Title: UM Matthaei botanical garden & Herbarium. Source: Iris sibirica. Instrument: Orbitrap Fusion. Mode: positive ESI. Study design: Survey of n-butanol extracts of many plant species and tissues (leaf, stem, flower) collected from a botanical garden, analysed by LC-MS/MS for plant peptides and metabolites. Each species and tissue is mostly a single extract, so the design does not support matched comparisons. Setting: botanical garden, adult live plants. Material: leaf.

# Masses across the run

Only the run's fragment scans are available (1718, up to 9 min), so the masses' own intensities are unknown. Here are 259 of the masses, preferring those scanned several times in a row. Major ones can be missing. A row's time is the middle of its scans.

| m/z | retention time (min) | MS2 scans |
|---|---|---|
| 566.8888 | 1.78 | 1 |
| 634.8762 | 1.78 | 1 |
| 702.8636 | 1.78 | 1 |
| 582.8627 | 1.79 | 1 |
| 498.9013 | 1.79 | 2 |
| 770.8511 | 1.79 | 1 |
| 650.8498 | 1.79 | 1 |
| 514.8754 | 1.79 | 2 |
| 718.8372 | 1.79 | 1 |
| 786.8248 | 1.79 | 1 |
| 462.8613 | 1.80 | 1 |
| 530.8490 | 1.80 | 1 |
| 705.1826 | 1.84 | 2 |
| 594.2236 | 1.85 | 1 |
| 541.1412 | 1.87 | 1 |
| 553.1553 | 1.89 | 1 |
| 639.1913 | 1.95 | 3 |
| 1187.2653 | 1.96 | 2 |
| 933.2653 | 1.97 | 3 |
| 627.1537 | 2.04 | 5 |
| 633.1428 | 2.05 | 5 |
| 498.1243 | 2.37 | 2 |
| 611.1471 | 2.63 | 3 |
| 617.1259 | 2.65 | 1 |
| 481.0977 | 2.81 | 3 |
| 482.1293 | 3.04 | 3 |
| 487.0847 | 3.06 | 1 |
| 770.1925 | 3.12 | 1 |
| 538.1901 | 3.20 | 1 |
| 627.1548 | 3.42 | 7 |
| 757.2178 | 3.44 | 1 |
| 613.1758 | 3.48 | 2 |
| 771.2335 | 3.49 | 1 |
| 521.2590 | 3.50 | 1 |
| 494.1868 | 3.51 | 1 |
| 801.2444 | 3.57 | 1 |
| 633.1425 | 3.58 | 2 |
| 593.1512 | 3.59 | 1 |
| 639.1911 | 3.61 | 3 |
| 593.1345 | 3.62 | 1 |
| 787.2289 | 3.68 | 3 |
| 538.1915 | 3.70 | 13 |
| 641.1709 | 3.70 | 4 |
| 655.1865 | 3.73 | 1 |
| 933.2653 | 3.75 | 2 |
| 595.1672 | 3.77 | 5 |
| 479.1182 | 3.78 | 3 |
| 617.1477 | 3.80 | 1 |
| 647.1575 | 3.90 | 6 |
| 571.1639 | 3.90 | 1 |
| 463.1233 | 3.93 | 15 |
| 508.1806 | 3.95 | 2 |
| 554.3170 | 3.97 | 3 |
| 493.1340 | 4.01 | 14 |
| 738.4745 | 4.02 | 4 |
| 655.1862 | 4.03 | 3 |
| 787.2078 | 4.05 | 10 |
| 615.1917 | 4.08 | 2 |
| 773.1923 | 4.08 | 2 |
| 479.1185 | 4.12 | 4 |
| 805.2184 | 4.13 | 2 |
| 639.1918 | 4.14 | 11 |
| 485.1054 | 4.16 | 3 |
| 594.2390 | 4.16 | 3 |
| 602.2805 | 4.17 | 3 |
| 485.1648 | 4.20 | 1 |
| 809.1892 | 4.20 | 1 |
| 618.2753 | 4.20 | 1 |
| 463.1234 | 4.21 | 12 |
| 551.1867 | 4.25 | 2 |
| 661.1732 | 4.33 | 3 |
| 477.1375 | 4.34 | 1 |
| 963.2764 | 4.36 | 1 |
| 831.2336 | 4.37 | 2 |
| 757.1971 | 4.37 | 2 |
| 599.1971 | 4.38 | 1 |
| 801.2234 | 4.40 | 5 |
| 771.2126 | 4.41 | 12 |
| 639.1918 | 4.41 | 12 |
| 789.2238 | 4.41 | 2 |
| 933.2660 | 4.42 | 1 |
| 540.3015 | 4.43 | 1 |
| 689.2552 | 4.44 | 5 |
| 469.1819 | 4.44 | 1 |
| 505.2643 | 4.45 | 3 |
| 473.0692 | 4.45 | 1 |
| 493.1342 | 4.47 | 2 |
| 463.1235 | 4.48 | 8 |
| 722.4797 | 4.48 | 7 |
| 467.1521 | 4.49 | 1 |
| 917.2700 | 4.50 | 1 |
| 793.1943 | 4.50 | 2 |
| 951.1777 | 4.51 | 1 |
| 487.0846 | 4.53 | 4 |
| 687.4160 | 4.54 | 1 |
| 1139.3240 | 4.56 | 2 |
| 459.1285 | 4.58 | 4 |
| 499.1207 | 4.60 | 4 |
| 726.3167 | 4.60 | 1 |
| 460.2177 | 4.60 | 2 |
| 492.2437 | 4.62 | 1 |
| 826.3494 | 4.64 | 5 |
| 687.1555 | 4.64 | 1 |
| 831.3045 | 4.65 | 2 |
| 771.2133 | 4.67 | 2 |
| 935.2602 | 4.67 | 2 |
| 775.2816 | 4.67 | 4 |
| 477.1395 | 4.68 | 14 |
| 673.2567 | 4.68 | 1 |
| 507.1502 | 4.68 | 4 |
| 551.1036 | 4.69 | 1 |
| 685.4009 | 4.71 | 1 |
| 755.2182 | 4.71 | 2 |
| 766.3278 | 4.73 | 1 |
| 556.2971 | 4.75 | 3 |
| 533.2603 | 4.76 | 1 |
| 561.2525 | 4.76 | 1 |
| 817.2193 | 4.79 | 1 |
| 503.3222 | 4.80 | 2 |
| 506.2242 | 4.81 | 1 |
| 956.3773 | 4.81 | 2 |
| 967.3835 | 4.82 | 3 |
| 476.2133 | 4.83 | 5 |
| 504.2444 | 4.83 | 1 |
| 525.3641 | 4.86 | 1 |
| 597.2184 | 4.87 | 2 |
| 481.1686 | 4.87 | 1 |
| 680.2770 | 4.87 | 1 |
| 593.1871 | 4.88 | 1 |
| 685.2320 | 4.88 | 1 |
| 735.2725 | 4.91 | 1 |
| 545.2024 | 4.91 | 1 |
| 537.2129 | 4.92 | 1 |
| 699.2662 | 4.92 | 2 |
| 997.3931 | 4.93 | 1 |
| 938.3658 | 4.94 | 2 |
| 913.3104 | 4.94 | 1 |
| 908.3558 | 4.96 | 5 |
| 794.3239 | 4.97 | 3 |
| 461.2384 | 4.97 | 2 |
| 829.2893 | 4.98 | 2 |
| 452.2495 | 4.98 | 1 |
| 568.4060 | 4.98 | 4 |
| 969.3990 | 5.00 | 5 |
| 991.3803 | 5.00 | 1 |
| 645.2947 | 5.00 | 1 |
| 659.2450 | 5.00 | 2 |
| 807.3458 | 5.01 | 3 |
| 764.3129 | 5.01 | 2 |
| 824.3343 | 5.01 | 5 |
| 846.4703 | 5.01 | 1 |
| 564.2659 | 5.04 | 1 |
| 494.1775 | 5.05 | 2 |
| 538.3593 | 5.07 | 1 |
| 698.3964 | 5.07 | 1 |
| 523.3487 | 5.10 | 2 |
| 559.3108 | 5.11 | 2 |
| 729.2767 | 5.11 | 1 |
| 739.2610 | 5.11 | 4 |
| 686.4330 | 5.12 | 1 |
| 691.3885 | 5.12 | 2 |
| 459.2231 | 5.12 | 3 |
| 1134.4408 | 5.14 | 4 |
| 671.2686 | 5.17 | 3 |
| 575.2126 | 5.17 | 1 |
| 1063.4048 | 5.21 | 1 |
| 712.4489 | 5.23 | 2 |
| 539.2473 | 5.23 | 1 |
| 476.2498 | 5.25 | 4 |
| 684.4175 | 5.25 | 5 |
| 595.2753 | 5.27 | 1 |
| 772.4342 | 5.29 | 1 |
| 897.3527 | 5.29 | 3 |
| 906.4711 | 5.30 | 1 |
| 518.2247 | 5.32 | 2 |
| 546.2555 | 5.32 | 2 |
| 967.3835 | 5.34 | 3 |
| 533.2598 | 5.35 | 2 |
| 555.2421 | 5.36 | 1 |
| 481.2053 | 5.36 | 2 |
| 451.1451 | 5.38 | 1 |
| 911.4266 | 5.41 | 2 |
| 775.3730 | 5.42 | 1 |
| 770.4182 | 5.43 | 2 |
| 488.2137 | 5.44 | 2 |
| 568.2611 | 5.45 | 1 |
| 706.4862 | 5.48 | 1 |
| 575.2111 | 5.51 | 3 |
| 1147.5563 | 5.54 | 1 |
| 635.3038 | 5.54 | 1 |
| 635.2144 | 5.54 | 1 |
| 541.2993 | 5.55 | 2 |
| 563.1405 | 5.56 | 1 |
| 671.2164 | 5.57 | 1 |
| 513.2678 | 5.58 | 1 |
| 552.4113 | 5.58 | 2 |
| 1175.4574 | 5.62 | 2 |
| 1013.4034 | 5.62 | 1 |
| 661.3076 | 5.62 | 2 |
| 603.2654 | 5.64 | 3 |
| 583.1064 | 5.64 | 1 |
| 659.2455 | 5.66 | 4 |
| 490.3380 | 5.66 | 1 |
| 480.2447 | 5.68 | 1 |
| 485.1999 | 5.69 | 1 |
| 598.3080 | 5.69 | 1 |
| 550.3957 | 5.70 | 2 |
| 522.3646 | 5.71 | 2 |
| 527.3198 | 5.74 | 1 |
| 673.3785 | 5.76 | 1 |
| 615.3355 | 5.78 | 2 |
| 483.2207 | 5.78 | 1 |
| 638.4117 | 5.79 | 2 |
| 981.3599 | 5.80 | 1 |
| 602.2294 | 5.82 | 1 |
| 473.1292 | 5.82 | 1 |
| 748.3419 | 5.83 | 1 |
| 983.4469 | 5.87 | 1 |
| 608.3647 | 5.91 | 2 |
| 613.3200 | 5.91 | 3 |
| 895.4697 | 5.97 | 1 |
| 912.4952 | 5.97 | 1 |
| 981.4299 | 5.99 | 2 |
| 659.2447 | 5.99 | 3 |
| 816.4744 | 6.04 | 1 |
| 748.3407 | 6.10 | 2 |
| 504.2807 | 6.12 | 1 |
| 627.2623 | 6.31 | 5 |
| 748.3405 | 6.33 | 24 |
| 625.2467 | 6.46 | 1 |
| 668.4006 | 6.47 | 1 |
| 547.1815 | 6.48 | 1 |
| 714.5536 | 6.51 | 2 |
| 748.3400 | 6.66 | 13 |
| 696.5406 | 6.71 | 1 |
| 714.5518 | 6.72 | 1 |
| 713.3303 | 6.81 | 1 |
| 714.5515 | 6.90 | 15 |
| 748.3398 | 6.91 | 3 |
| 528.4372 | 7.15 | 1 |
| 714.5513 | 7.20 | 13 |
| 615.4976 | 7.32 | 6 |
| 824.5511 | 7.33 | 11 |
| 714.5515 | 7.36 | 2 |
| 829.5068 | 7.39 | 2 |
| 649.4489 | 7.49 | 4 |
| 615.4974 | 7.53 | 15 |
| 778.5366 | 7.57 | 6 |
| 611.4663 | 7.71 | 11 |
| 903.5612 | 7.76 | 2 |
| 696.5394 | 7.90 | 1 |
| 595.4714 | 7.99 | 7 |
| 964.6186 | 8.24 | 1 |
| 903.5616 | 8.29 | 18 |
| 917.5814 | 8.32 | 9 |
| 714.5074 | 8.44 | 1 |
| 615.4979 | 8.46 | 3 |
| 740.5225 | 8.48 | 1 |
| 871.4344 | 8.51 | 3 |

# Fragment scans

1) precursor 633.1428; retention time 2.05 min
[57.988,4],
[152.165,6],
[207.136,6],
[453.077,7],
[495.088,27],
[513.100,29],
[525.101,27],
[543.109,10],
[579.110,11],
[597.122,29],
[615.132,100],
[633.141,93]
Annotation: Luteolin 6-C-glucoside 8-C-arabinoside, O=c1cc(-c2ccc(O)c(O)c2)oc2c(C3OC(CO)C(O)C(O)C3O)c(O)c(C3OC(CO)C(O)C(O)C3O)c(O)c12 or a close isomer (C27H30O16, [M+Na]+). (p = 0.91). Likely class: Flavonoids.
Chance of each structure for C27H30O16 [M+Na]+:
Luteolin 6-C-glucoside 8-C-arabinoside, O=c1cc(-c2ccc(O)c(O)c2)oc2c(C3OC(CO)C(O)C(O)C3O)c(O)c(C3OC(CO)C(O)C(O)C3O)c(O)c12, p=36%
none of these, p=64%
Fragment ions:
633.141 precursor
615.132 C27H28NaO15+ (loss of H2O)
525.101 C24H22NaO12+
513.100 C23H22NaO12+
207.136 C11H20NaO2+

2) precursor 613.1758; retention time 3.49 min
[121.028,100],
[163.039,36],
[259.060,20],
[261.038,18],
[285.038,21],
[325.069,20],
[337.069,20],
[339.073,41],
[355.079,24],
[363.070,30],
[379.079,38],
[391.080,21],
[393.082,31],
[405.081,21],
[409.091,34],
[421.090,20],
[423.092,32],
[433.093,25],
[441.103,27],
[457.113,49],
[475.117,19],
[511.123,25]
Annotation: [M+H]+ of C27H32O16; a weak lead is O=C(CC(=O)c1c(O)c(C2OC(CO)C(O)C(O)C2O)c(O)c(C2OC(CO)C(O)C(O)C2O)c1O)c1ccc(O)cc1 or something close to it.

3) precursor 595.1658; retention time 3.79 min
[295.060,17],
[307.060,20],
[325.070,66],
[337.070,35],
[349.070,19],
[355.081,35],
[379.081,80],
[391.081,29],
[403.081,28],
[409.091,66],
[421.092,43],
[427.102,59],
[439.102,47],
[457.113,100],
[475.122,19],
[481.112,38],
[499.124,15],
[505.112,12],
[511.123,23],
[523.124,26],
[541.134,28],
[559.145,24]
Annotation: Putatively Vicenin 2 (C27H30O15, [M+H]+): O=c1cc(-c2ccc(O)cc2)oc2c(C3OC(CO)C(O)C(O)C3O)c(O)c(C3OC(CO)C(O)C(O)C3O)c(O)c12 A positional isomer or stereoisomer could give the same spectrum.
Fragment ions:
559.145 C27H27O13+ (loss of 2 H2O)
541.134 C27H25O12+ (loss of 3 H2O)
523.124 C27H23O11+
511.123 C26H23O11+
505.112 C27H21O10+
499.124 C25H23O11+
481.112 C25H21O10+
457.113 C23H21O10+
427.102 C22H19O9+
355.081 C19H15O7+
337.070 C19H13O6+
325.070 C18H13O6+
307.060 C18H11O5+
295.060 C17H11O5+

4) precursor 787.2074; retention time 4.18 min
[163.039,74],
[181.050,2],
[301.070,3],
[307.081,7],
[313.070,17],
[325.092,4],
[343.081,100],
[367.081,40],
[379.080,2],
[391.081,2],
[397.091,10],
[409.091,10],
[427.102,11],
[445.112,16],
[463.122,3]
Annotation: C37H39O19+; most likely C37H38O19 as [M+H]+. No structure assigned. (p = 0.97). Likely class: Flavonoids.
Chance of each structure for C37H38O19 [M+H]+:
COc1cc(-c2cc(=O)c3c(O)c(C4OC(CO)C(O)C(O)C4OC4OC(COC(=O)C=Cc5ccc(O)c(O)c5)C(O)C(O)C4O)c(O)cc3o2)ccc1O (in silico), p=9%
COc1cc2oc(-c3ccc(O)c(O)c3)cc(=O)c2c(O)c1C1OC(CO)C(O)C(O)C1OC1OC(COC(=O)C=Cc2ccc(O)c(O)c2)C(O)C(O)C1O (in silico), p=6%
none of these, p=85%
Fragment ions:
445.112 C22H21O10+
427.102 C22H19O9+
409.091 C22H17O8+
397.091 C21H17O8+
367.081 C20H15O7+
343.081 C18H15O7+
313.070 C17H13O6+
307.081 C15H15O7+
163.039 C9H7O3+

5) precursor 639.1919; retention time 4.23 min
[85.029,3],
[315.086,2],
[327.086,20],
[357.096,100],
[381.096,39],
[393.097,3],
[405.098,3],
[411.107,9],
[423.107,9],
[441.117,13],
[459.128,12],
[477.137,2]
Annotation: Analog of Anomaloflavone (COc1ccc(-c2cc(=O)c3c(O)c(C4OC(CO)C(O)C(OC5OC(CO)C(O)C(O)C5O)C4O)c(O)cc3o2)cc1); mass difference +30.0106, +CH2O. 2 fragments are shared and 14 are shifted. That gives C29H34O16 ([M+H]+). The scaffold is a hypothesis.
Fragment ions:
459.128 C23H23O10+
441.117 C23H21O9+
411.107 C22H19O8+
381.096 C21H17O7+
357.096 C19H17O7+
327.086 C18H15O6+
315.086 C17H15O6+

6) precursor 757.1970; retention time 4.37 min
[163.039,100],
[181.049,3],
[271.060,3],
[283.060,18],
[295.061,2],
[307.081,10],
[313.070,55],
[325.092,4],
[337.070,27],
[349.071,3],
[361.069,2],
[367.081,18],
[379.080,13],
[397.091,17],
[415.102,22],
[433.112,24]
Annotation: [M+H]+ of C36H36O18; a weak lead is O=C(C=Cc1ccc(O)c(O)c1)OCC1OC(OC2C(c3c(O)cc4oc(-c5ccc(O)cc5)cc(=O)c4c3O)OC(CO)C(O)C2O)C(O)C(O)C1O or something close to it. (p = 0.53). Likely class: Flavonoids.
Chance of each structure for C36H36O18 [M+H]+:
O=C(C=Cc1ccc(O)c(O)c1)OCC1OC(OC2C(c3c(O)cc4oc(-c5ccc(O)cc5)cc(=O)c4c3O)OC(CO)C(O)C2O)C(O)C(O)C1O, p=23%
Isovitexin 7-O-(6'''-caffeoyl)-glucopyranoside, O=C(C=Cc1ccc(O)c(O)c1)OCC1OC(Oc2cc3oc(-c4ccc(O)cc4)cc(=O)c3c(O)c2C2OC(CO)C(O)C(O)C2O)C(O)C(O)C1O, p=8%
none of these, p=69%
Fragment ions:
433.112 C21H21O10+
415.102 C21H19O9+
397.091 C21H17O8+
379.080 C21H15O7+
367.081 C20H15O7+
337.070 C19H13O6+
325.092 C15H17O8+
313.070 C17H13O6+
307.081 C15H15O7+
283.060 C16H11O5+
163.039 C9H7O3+

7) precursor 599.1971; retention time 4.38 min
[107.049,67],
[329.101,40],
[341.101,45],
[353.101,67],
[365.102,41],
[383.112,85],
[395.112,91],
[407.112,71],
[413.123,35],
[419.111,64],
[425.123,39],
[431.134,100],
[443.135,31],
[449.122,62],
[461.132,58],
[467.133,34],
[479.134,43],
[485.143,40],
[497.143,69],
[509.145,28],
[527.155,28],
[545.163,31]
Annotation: [M+H]+ of C27H34O15; best candidate, uncertain: Phloretin + C-Hex, C-Hex, O=C(CCc1ccc(O)cc1)c1c(O)c(C2OC(CO)C(O)C(O)C2O)c(O)c(C2OC(CO)C(O)C(O)C2O)c1O.

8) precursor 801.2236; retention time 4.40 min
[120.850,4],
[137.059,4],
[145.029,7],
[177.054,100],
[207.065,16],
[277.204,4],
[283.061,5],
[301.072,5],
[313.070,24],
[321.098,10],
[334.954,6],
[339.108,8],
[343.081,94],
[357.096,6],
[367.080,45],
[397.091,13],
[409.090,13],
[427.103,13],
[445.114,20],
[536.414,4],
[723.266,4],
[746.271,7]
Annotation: isoscoparin 2''-[6-(E)-feruloylglucoside], COc1cc(C=CC(=O)OCC2OC(OC3C(c4c(O)cc5oc(-c6ccc(O)c(OC)c6)cc(=O)c5c4O)OC(CO)C(O)C3O)C(O)C(O)C2O)ccc1O or a close isomer (C38H40O19, [M+H]+). (p = 0.95).
Fragment ions:
427.103 C22H19O9+
397.091 C21H17O8+
357.096 C19H17O7+
343.081 C18H15O7+
339.108 C16H19O8+
313.070 C17H13O6+
207.065 C11H11O4+
177.054 C10H9O3+
145.029 C9H5O2+
137.059 C8H9O2+

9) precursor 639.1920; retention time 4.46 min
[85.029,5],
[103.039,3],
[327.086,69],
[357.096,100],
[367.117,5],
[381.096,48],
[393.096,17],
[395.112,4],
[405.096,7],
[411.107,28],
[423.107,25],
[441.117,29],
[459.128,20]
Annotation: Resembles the [M+H]+ spectrum of Anomaloflavone (COc1ccc(-c2cc(=O)c3c(O)c(C4OC(CO)C(O)C(OC5OC(CO)C(O)C(O)C5O)C4O)c(O)cc3o2)cc1, m/z 609.1814); the precursor differs by +CH2O. 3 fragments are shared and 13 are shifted. Ion C29H35O16+, neutral C29H34O16.
Fragment ions:
459.128 C23H23O10+
441.117 C23H21O9+
411.107 C22H19O8+
395.112 C22H19O7+
381.096 C21H17O7+
367.117 C21H19O6+
357.096 C19H17O7+
327.086 C18H15O6+
103.039 C4H7O3+

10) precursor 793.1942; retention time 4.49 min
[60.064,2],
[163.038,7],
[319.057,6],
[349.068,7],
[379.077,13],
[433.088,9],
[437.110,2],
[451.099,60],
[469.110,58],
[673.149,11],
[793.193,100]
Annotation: [M+Na]+ of C37H38O18; a weak lead is isovitexin 7-O-[isoferuloyl]-glucoside, COc1ccc(C=CC(=O)OCC2OC(Oc3cc4oc(-c5ccc(O)cc5)cc(=O)c4c(O)c3C3OC(CO)C(O)C(O)C3O)C(O)C(O)C2O)cc1O or something close to it. (p = 0.52). Likely class: Flavonoids.
Fragment ions:
793.193 precursor
469.110 C22H22NaO10+
451.099 C22H20NaO9+
433.088 C22H18NaO8+
349.068 C18H14NaO6+
319.057 C17H12NaO5+
163.038 C9H7O3+

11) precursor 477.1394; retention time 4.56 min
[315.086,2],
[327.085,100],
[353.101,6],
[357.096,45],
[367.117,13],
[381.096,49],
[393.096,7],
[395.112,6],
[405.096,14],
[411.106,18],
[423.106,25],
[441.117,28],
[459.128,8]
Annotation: C23H25O11+; most likely C23H24O11 as [M+H]+. No structure assigned. (p = 1.00). Likely class: Flavonoids.
Fragment ions:
459.128 C23H23O10+ (loss of H2O)
441.117 C23H21O9+ (loss of 2 H2O)
423.106 C23H19O8+ (loss of 3 H2O)
411.106 C22H19O8+
405.096 C23H17O7+
395.112 C22H19O7+
393.096 C22H17O7+
381.096 C21H17O7+
367.117 C21H19O6+
357.096 C19H17O7+
353.101 C20H17O6+
327.085 C18H15O6+

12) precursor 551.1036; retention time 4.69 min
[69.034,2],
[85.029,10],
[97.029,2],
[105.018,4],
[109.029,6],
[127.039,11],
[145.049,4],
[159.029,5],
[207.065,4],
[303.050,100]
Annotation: [M+H]+ of Quercetin 3-O-malonylglucoside (C24H22O15); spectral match. O=C(O)CC(=O)OCC1OC(Oc2c(-c3ccc(O)c(O)c3)oc3cc(O)cc(O)c3c2=O)C(O)C(O)C1O No standard was run, so an isomer is possible.
Fragment ions:
303.050 C15H11O7+
159.029 C6H7O5+
145.049 C6H9O4+
127.039 C6H7O3+
109.029 C6H5O2+
105.018 C3H5O4+
97.029 C5H5O2+
85.029 C4H5O2+
69.034 C4H5O+

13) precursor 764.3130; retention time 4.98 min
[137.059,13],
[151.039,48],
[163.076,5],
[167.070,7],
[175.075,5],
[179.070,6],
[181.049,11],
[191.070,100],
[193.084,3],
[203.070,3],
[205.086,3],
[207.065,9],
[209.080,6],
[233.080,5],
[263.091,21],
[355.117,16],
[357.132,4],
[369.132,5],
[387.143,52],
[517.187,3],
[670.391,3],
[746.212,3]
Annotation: [M+NH4]+ of C37H46O16; a weak lead is COc1cc(C2OC(c3cc(OC)c(OC(CO)C(O)c4ccc(OC5OC(CO)C(O)C(O)C5O)c(OC)c4)c(OC)c3)C3COCC23)ccc1O or something close to it. (p = 0.52).
Fragment ions:
387.143 C21H23O7+
355.117 C20H19O6+
263.091 C14H15O5+
233.080 C13H13O4+
209.080 C11H13O4+
207.065 C11H11O4+
191.070 C11H11O3+
181.049 C9H9O4+
179.070 C10H11O3+
175.075 C11H11O2+
167.070 C9H11O3+
163.076 C10H11O2+
151.039 C8H7O3+
137.059 C8H9O2+

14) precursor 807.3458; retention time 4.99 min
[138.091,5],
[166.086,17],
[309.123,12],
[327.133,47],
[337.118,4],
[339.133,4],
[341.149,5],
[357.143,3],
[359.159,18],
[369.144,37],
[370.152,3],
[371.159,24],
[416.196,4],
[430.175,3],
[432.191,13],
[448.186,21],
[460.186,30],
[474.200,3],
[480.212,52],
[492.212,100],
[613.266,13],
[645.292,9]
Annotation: [M+H]+ of C41H50N4O13; a weak lead is C=CC1=C(C)C(Cc2[nH]c(C3c4[nH]c(Cc5[nH]c(C=O)c(C)c5CCOC5OC(CO)C(O)C(O)C5O)c(C)c4C(=O)C3C(=O)OC)c(CCC(=O)O)c2C)NC1=O or something close to it. (p = 0.59). Likely class: Tetrapyrroles and derivatives.
Fragment ions:
645.292 C35H41N4O8+
492.212 C27H30N3O6+
480.212 C26H30N3O6+
460.186 C26H26N3O5+
448.186 C25H26N3O5+
432.191 C25H26N3O4+
416.196 C25H26N3O3+
371.159 C20H23N2O5+
369.144 C20H21N2O5+
359.159 C19H23N2O5+
341.149 C19H21N2O4+
339.133 C19H19N2O4+
327.133 C18H19N2O4+
309.123 C18H17N2O3+
166.086 C9H12NO2+
138.091 C8H12NO+

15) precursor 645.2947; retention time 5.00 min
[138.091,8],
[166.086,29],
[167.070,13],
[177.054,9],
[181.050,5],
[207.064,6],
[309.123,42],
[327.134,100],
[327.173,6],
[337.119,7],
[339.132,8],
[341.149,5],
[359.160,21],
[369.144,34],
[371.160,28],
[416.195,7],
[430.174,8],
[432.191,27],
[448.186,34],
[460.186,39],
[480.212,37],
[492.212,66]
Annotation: [M+H]+ of C35H40N4O8; a weak lead is C=CC1=C(C)C(CC2=NC(=C3c4[nH]c(Cc5[nH]c(C=O)c(C)c5CCO)c(C)c4C(=O)C3C(=O)OC)C(CCC(=O)O)C2C)NC1=O or something close to it. (p = 0.51). Likely class: Tetrapyrroles and derivatives.
Chance of each structure for C35H40N4O8 [M+H]+:
C=CC1=C(C)C(CC2=NC(=C3c4[nH]c(Cc5[nH]c(C=O)c(C)c5CCO)c(C)c4C(=O)C3C(=O)OC)C(CCC(=O)O)C2C)NC1=O, p=30%
none of these, p=70%
Fragment ions:
492.212 C27H30N3O6+
480.212 C26H30N3O6+
460.186 C26H26N3O5+
448.186 C25H26N3O5+
432.191 C25H26N3O4+
371.160 C20H23N2O5+
369.144 C20H21N2O5+
359.160 C19H23N2O5+
341.149 C19H21N2O4+
327.134 C18H19N2O4+
309.123 C18H17N2O3+
181.050 C9H9O4+
177.054 C10H9O3+
167.070 C9H11O3+
166.086 C9H12NO2+
138.091 C8H12NO+

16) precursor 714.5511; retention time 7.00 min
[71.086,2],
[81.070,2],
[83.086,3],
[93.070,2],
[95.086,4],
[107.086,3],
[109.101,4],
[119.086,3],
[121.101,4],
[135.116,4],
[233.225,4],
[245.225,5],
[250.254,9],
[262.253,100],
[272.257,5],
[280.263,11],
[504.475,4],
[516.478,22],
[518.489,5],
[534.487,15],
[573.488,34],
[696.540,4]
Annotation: A weak lead: HexCer 34:2;O3, C40H75NO9, [M+H]+. (p = 0.63).
Fragment ions:
573.488 C37H65O4+
534.487 C34H64NO3+
516.478 C34H62NO2+
280.263 C18H34NO+
272.257 C16H34NO2+
262.253 C18H32N+
250.254 C17H32N+
121.101 C9H13+
95.086 C7H11+

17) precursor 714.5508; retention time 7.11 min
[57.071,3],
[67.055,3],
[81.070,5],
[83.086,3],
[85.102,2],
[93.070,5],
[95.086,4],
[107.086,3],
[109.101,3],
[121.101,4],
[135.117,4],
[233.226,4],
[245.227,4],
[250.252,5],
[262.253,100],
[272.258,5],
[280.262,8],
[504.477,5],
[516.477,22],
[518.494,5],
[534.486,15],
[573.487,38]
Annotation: A weak lead: HexCer 34:2;O3, C40H75NO9, [M+H]+. (p = 0.63).
Fragment ions:
573.487 C37H65O4+
518.494 C34H64NO2+
516.477 C34H62NO2+
504.477 C33H62NO2+
272.258 C16H34NO2+
262.253 C18H32N+
250.252 C17H32N+
135.117 C10H15+
121.101 C9H13+
93.070 C7H9+
81.070 C6H9+

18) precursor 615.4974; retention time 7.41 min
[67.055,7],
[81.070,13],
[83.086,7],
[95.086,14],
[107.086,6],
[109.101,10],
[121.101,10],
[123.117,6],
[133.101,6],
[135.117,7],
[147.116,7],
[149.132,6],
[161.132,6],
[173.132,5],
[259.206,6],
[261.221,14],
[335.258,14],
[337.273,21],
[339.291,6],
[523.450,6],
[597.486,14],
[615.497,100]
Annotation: C39H67O5+; most likely C39H66O5 as [M+H]+. No structure assigned. (p = 0.96).
Fragment ions:
615.497 precursor
523.450 C36H59O2+ (loss of C3H8O3)
337.273 C21H37O3+
335.258 C21H35O3+
261.221 C18H29O+
259.206 C18H27O+
173.132 C13H17+
161.132 C12H17+
149.132 C11H17+
147.116 C11H15+
135.117 C10H15+
133.101 C10H13+
123.117 C9H15+
121.101 C9H13+
109.101 C8H13+
107.086 C8H11+
95.086 C7H11+
83.086 C6H11+
81.070 C6H9+
67.055 C5H7+

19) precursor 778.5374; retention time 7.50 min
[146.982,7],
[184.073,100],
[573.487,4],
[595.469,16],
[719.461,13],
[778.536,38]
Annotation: Lipid PC 36:6 (C44H76NO8P, [M+H]+); chains and positions are not fixed. (p = 0.98).
Fragment ions:
778.536 precursor
595.469 C32H68O7P+
184.073 C5H15NO4P+

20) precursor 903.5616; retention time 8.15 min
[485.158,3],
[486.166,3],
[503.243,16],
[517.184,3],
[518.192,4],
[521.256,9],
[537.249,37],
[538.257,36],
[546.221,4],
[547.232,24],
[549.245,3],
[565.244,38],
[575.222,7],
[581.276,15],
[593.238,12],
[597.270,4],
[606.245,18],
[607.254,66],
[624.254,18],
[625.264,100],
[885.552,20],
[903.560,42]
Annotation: [M+H]+ of C55H74N4O7; a weak lead is C=Cc1c(C)c2cc3nc(c4c5nc(cc6[nH]c(cc1[nH]2)c(C)c6CC)C(C)=C5C(=O)OC4(O)C(=O)OC)C(CCC(=O)OCC=C(C)CCCC(C)CCCC(C)CCCC(C)C)C3C or something close to it. (p = 0.62). Likely class: Tetrapyrroles and derivatives.
Fragment ions:
903.560 precursor
885.552 C55H73N4O6+ (loss of H2O)
625.264 C35H37N4O7+
607.254 C35H35N4O6+
597.270 C34H37N4O6+
581.276 C34H37N4O5+
565.244 C33H33N4O5+
547.232 C30H33N3O7+•
538.257 C32H34N4O4+•
537.249 C32H33N4O4+
521.256 C32H33N4O3+

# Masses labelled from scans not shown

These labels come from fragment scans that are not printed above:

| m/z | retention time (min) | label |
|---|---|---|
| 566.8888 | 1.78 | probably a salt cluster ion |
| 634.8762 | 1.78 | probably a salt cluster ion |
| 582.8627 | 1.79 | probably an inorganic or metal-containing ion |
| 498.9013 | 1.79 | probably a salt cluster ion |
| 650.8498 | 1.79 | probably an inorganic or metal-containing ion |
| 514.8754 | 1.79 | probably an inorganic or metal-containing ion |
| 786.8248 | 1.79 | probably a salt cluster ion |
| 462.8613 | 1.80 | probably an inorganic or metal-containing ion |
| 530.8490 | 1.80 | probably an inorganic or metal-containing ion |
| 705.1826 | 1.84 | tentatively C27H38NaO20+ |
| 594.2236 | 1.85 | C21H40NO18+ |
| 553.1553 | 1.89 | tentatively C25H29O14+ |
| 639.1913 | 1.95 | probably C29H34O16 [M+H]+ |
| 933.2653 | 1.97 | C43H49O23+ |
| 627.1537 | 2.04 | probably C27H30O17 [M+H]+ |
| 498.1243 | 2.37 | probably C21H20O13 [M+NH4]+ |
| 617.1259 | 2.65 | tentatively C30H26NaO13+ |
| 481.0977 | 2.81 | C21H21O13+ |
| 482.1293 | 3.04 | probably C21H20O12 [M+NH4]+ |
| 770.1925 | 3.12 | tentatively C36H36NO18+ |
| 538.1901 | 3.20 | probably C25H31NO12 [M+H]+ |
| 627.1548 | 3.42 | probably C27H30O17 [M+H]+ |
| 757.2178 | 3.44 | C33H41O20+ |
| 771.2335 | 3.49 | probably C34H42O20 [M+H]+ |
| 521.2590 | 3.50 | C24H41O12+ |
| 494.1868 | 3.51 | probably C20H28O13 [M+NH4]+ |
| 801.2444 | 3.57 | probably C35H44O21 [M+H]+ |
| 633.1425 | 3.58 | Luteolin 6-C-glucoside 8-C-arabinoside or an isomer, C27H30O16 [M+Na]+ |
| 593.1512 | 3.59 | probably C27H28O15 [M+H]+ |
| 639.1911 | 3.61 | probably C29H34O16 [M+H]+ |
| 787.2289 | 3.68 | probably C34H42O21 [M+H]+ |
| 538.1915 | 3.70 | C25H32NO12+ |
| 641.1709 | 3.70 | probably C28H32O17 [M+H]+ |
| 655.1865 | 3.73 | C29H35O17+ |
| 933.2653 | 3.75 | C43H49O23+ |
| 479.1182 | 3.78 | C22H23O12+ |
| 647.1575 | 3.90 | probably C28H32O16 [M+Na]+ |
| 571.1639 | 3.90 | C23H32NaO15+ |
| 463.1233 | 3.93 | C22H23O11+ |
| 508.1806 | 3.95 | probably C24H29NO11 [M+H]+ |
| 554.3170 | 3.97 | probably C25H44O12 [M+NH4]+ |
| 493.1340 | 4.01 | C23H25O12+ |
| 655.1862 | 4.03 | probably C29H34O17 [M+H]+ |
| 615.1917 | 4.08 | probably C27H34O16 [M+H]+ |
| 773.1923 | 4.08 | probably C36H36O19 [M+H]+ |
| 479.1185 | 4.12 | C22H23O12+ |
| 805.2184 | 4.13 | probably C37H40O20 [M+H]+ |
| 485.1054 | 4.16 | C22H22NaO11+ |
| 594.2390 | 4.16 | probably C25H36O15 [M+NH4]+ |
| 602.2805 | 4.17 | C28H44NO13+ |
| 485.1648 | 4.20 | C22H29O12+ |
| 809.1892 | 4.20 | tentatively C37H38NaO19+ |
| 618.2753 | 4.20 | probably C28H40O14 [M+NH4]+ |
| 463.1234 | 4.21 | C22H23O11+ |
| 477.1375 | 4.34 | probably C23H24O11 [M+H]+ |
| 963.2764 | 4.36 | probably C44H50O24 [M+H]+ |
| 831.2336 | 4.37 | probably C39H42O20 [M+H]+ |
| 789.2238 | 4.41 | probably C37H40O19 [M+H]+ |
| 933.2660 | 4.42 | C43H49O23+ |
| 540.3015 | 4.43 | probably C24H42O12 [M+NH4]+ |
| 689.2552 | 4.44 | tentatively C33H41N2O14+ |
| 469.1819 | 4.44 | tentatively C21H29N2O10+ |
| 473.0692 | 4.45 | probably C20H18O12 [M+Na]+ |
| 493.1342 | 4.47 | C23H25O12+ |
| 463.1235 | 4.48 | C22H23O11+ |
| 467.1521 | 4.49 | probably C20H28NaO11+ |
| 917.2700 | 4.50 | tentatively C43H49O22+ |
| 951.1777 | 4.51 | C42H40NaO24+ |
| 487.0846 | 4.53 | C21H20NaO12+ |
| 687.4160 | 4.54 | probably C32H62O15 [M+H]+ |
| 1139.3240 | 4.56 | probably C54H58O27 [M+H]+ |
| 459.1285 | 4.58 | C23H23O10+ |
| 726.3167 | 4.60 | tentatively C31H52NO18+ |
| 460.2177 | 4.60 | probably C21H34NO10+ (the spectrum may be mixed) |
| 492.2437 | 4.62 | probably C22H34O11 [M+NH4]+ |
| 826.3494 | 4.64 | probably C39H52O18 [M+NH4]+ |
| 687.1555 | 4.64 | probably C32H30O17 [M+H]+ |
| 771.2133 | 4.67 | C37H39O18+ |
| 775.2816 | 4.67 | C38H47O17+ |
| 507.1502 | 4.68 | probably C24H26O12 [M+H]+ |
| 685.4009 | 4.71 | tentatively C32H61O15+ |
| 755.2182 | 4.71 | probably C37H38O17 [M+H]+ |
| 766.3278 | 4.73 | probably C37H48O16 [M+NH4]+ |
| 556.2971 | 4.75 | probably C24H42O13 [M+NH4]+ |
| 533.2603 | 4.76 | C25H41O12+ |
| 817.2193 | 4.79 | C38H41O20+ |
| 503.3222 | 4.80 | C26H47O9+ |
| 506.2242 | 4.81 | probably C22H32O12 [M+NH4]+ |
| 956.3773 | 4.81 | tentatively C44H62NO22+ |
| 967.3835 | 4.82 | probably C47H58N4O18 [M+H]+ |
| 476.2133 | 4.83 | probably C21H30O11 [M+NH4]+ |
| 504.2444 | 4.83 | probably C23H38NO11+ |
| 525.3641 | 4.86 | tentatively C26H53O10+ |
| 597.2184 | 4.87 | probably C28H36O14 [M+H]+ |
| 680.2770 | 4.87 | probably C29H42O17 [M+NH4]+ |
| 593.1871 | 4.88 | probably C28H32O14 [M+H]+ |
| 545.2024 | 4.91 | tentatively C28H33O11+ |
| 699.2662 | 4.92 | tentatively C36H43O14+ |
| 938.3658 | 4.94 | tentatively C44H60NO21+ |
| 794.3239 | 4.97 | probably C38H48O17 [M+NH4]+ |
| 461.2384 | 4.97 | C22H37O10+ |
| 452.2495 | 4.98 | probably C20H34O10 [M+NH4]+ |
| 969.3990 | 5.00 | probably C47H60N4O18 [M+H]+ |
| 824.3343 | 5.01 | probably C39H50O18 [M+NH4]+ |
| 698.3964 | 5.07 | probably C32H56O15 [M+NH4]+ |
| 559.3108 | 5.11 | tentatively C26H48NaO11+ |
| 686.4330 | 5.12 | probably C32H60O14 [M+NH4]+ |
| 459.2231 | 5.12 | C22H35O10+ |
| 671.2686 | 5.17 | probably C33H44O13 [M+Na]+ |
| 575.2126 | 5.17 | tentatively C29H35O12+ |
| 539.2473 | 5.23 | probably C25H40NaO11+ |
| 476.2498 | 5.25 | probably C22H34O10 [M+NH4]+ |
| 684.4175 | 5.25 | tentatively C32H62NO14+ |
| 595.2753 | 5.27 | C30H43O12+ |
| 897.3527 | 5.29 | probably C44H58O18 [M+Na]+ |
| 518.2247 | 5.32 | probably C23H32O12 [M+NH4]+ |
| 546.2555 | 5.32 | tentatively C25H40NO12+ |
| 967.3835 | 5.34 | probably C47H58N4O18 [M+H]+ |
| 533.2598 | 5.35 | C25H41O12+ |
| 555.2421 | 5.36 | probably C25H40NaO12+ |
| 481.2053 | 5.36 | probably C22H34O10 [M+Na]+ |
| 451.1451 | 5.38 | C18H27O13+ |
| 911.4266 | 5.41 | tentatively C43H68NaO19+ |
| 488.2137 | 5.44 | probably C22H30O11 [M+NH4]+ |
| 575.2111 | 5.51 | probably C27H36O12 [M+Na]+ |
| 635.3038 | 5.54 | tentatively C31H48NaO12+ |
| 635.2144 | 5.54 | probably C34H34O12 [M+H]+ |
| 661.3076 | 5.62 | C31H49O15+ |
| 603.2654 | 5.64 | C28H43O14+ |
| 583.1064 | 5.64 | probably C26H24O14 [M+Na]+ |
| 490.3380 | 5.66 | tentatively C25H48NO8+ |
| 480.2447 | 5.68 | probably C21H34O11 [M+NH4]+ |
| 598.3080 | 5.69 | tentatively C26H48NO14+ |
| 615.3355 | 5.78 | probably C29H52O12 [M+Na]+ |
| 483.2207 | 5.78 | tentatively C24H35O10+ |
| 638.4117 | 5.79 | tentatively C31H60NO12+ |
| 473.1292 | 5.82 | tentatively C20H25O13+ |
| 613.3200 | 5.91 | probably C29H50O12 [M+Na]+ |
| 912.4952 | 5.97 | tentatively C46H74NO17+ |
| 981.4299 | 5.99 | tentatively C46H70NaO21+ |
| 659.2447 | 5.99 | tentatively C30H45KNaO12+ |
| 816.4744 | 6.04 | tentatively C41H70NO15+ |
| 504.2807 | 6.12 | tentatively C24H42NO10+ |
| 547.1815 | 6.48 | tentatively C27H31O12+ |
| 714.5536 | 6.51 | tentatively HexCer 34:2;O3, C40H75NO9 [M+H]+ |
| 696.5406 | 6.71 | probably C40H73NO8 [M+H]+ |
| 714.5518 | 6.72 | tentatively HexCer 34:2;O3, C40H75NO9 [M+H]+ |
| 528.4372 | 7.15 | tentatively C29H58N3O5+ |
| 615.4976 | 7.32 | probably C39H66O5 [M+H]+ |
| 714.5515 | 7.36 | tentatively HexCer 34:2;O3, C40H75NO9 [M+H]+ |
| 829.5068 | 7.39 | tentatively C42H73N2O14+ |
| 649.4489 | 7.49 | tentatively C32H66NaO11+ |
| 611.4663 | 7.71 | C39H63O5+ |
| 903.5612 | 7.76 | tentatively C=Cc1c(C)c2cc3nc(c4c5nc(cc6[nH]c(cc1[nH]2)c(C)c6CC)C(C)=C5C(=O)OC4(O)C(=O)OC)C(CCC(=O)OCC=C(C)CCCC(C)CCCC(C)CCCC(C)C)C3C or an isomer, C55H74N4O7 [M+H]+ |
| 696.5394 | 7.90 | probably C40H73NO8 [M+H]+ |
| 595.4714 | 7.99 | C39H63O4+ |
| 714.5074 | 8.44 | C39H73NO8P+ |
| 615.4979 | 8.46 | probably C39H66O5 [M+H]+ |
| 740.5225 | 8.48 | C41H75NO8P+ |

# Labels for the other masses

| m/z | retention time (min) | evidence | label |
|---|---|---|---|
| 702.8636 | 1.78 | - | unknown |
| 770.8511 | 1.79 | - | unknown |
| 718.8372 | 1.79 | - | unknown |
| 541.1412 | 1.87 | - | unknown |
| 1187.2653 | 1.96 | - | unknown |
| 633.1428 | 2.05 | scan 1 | Luteolin 6-C-glucoside 8-C-arabinoside or an isomer, C27H30O16 [M+Na]+ |
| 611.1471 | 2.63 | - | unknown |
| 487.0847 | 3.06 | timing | probably [M+Na]+ of the molecule that gives 482.1293 (C21H20O12) |
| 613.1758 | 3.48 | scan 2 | tentatively O=C(CC(=O)c1c(O)c(C2OC(CO)C(O)C(O)C2O)c(O)c(C2OC(CO)C(O)C(O)C2O)c1O)c1ccc(O)cc1 or an isomer, C27H32O16 [M+H]+ |
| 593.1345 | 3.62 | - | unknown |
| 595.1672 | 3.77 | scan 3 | putatively Vicenin 2, C27H30O15 [M+H]+ |
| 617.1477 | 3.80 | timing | probably [M+Na]+ of the molecule that gives 595.1672 (putatively Vicenin 2) |
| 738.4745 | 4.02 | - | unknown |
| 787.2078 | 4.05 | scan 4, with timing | probably [M+H-H2O]+ of the molecule that gives 805.2184 (C37H40O20) |
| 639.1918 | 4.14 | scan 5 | probably C29H34O16 [M+H]+ |
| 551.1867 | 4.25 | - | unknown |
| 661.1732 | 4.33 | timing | probably [M+Na]+ of the molecule that gives 639.1918 (C29H34O16) |
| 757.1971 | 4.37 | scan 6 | tentatively O=C(C=Cc1ccc(O)c(O)c1)OCC1OC(OC2C(c3c(O)cc4oc(-c5ccc(O)cc5)cc(=O)c4c3O)OC(CO)C(O)C2O)C(O)C(O)C1O or an isomer, C36H36O18 [M+H]+ |
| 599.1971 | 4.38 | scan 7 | tentatively Phloretin + C-Hex, C-Hex, C27H34O15 [M+H]+ |
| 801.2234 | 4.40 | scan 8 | isoscoparin 2''-[6-(E)-feruloylglucoside] or an isomer, C38H40O19 [M+H]+ |
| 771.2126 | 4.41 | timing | probably [M+H-H2O]+ of the molecule that gives 789.2238 (C37H40O19) |
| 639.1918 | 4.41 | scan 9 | probably C29H34O16 [M+H]+ |
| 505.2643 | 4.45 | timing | probably [M+H-H2O]+ of the molecule that gives 540.3015 (C24H42O12) |
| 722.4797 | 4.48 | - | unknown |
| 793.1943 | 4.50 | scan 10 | tentatively isovitexin 7-O-[isoferuloyl]-glucoside or an isomer, C37H38O18 [M+Na]+ |
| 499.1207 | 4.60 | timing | probably [M+Na]+ of the molecule that gives 477.1395 (C23H24O11) |
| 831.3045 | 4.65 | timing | probably [M+Na]+ of the molecule that gives 826.3494 (C39H52O18) |
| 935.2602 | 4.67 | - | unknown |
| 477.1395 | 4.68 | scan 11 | probably C23H24O11 [M+H]+ |
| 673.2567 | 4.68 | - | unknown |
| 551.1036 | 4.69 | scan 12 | putatively Quercetin 3-O-malonylglucoside or an isomer, C24H22O15 [M+H]+ |
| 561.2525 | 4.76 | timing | probably [M+Na]+ of the molecule that gives 556.2971 (C24H42O13) |
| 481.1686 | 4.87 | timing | probably [M+Na]+ of the molecule that gives 476.2133 (C21H30O11) |
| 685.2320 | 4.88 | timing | probably [M+Na]+ of the molecule that gives 680.2770 (C29H42O17) |
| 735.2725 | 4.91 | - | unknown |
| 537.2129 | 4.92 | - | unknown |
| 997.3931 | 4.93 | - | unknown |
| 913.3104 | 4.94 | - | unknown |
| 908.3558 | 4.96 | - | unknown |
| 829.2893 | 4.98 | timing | probably [M+Na]+ of the molecule that gives 824.3343 (C39H50O18) |
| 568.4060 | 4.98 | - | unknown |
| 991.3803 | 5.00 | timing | probably [M+Na]+ of the molecule that gives 969.3990 (C47H60N4O18) |
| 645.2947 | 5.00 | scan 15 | tentatively C=CC1=C(C)C(CC2=NC(=C3c4[nH]c(Cc5[nH]c(C=O)c(C)c5CCO)c(C)c4C(=O)C3C(=O)OC)C(CCC(=O)O)C2C)NC1=O or an isomer, C35H40N4O8 [M+H]+ |
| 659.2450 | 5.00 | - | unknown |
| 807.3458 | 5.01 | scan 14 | tentatively C=CC1=C(C)C(Cc2[nH]c(C3c4[nH]c(Cc5[nH]c(C=O)c(C)c5CCOC5OC(CO)C(O)C(O)C5O)c(C)c4C(=O)C3C(=O)OC)c(CCC(=O)O)c2C)NC1=O or an isomer, C41H50N4O13 [M+H]+ |
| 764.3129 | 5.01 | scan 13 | tentatively COc1cc(C2OC(c3cc(OC)c(OC(CO)C(O)c4ccc(OC5OC(CO)C(O)C(O)C5O)c(OC)c4)c(OC)c3)C3COCC23)ccc1O or an isomer, C37H46O16 [M+NH4]+ |
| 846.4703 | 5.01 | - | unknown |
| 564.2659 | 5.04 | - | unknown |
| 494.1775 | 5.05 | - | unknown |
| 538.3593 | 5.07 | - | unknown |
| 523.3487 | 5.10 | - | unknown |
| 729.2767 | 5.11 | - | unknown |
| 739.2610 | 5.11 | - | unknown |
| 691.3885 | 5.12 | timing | probably [M+Na]+ of the molecule that gives 686.4330 (C32H60O14) |
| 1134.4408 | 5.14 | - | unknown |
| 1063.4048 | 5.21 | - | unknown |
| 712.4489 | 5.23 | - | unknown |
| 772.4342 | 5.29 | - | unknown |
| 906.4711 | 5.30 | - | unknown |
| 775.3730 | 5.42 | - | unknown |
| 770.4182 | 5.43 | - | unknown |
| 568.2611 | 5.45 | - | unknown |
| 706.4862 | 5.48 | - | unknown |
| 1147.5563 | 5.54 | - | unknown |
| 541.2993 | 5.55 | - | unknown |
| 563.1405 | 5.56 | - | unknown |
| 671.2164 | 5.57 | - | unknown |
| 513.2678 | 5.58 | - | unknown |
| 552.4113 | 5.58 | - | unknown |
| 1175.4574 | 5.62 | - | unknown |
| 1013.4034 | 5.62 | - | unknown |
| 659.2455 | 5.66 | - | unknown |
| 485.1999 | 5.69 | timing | probably [M+Na]+ of the molecule that gives 480.2447 (C21H34O11) |
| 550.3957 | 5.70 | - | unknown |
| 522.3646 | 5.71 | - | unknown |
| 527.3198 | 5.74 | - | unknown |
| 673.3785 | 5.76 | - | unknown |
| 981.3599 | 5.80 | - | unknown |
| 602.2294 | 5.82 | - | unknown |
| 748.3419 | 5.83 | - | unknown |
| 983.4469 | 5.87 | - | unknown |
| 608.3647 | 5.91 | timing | probably [M+NH4]+ of the molecule that gives 613.3200 (C29H50O12) |
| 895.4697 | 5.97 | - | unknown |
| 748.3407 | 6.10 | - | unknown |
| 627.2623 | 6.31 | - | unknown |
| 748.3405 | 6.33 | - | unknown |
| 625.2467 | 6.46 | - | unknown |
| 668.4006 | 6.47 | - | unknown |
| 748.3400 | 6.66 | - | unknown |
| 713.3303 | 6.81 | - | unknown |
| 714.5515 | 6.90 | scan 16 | tentatively HexCer 34:2;O3, C40H75NO9 [M+H]+ |
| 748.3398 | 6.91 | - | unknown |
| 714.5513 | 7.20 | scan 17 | tentatively HexCer 34:2;O3, C40H75NO9 [M+H]+ |
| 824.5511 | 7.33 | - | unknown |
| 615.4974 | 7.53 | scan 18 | probably C39H66O5 [M+H]+ |
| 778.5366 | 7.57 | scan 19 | PC 36:6, C44H76NO8P [M+H]+ |
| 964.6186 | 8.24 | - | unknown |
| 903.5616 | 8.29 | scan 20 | tentatively C=Cc1c(C)c2cc3nc(c4c5nc(cc6[nH]c(cc1[nH]2)c(C)c6CC)C(C)=C5C(=O)OC4(O)C(=O)OC)C(CCC(=O)OCC=C(C)CCCC(C)CCCC(C)CCCC(C)C)C3C or an isomer, C55H74N4O7 [M+H]+ |
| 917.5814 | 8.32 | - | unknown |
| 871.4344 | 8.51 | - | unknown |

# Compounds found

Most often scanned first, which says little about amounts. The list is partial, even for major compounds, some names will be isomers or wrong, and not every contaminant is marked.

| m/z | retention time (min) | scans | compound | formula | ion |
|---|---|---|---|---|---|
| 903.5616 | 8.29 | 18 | tentatively C=Cc1c(C)c2cc3nc(c4c5nc(cc6[nH]c(cc1[nH]2)c(C)c6CC)C(C)=C5C(=O)OC4(O)C(=O)OC)C(CCC(=O)OCC=C(C)CCCC(C)CCCC(C)CCCC(C)C)C3C or an isomer | C55H74N4O7 | [M+H]+ |
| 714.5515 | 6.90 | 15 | tentatively HexCer 34:2;O3 | C40H75NO9 | [M+H]+ |
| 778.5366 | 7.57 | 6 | PC 36:6 | C44H76NO8P | [M+H]+ |
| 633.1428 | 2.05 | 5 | Luteolin 6-C-glucoside 8-C-arabinoside or an isomer | C27H30O16 | [M+Na]+ |
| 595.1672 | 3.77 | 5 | putatively Vicenin 2 | C27H30O15 | [M+H]+ |
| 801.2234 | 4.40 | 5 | isoscoparin 2''-[6-(E)-feruloylglucoside] or an isomer | C38H40O19 | [M+H]+ |
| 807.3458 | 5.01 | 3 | tentatively C=CC1=C(C)C(Cc2[nH]c(C3c4[nH]c(Cc5[nH]c(C=O)c(C)c5CCOC5OC(CO)C(O)C(O)C5O)c(C)c4C(=O)C3C(=O)OC)c(CCC(=O)O)c2C)NC1=O or an isomer | C41H50N4O13 | [M+H]+ |
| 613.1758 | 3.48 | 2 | tentatively O=C(CC(=O)c1c(O)c(C2OC(CO)C(O)C(O)C2O)c(O)c(C2OC(CO)C(O)C(O)C2O)c1O)c1ccc(O)cc1 or an isomer | C27H32O16 | [M+H]+ |
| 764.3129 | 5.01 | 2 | tentatively COc1cc(C2OC(c3cc(OC)c(OC(CO)C(O)c4ccc(OC5OC(CO)C(O)C(O)C5O)c(OC)c4)c(OC)c3)C3COCC23)ccc1O or an isomer | C37H46O16 | [M+NH4]+ |
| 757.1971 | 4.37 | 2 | tentatively O=C(C=Cc1ccc(O)c(O)c1)OCC1OC(OC2C(c3c(O)cc4oc(-c5ccc(O)cc5)cc(=O)c4c3O)OC(CO)C(O)C2O)C(O)C(O)C1O or an isomer | C36H36O18 | [M+H]+ |
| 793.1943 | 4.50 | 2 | tentatively isovitexin 7-O-[isoferuloyl]-glucoside or an isomer | C37H38O18 | [M+Na]+ |
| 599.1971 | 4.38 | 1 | tentatively Phloretin + C-Hex, C-Hex | C27H34O15 | [M+H]+ |
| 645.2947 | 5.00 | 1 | tentatively C=CC1=C(C)C(CC2=NC(=C3c4[nH]c(Cc5[nH]c(C=O)c(C)c5CCO)c(C)c4C(=O)C3C(=O)OC)C(CCC(=O)O)C2C)NC1=O or an isomer | C35H40N4O8 | [M+H]+ |
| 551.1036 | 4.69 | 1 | putatively Quercetin 3-O-malonylglucoside or an isomer | C24H22O15 | [M+H]+ |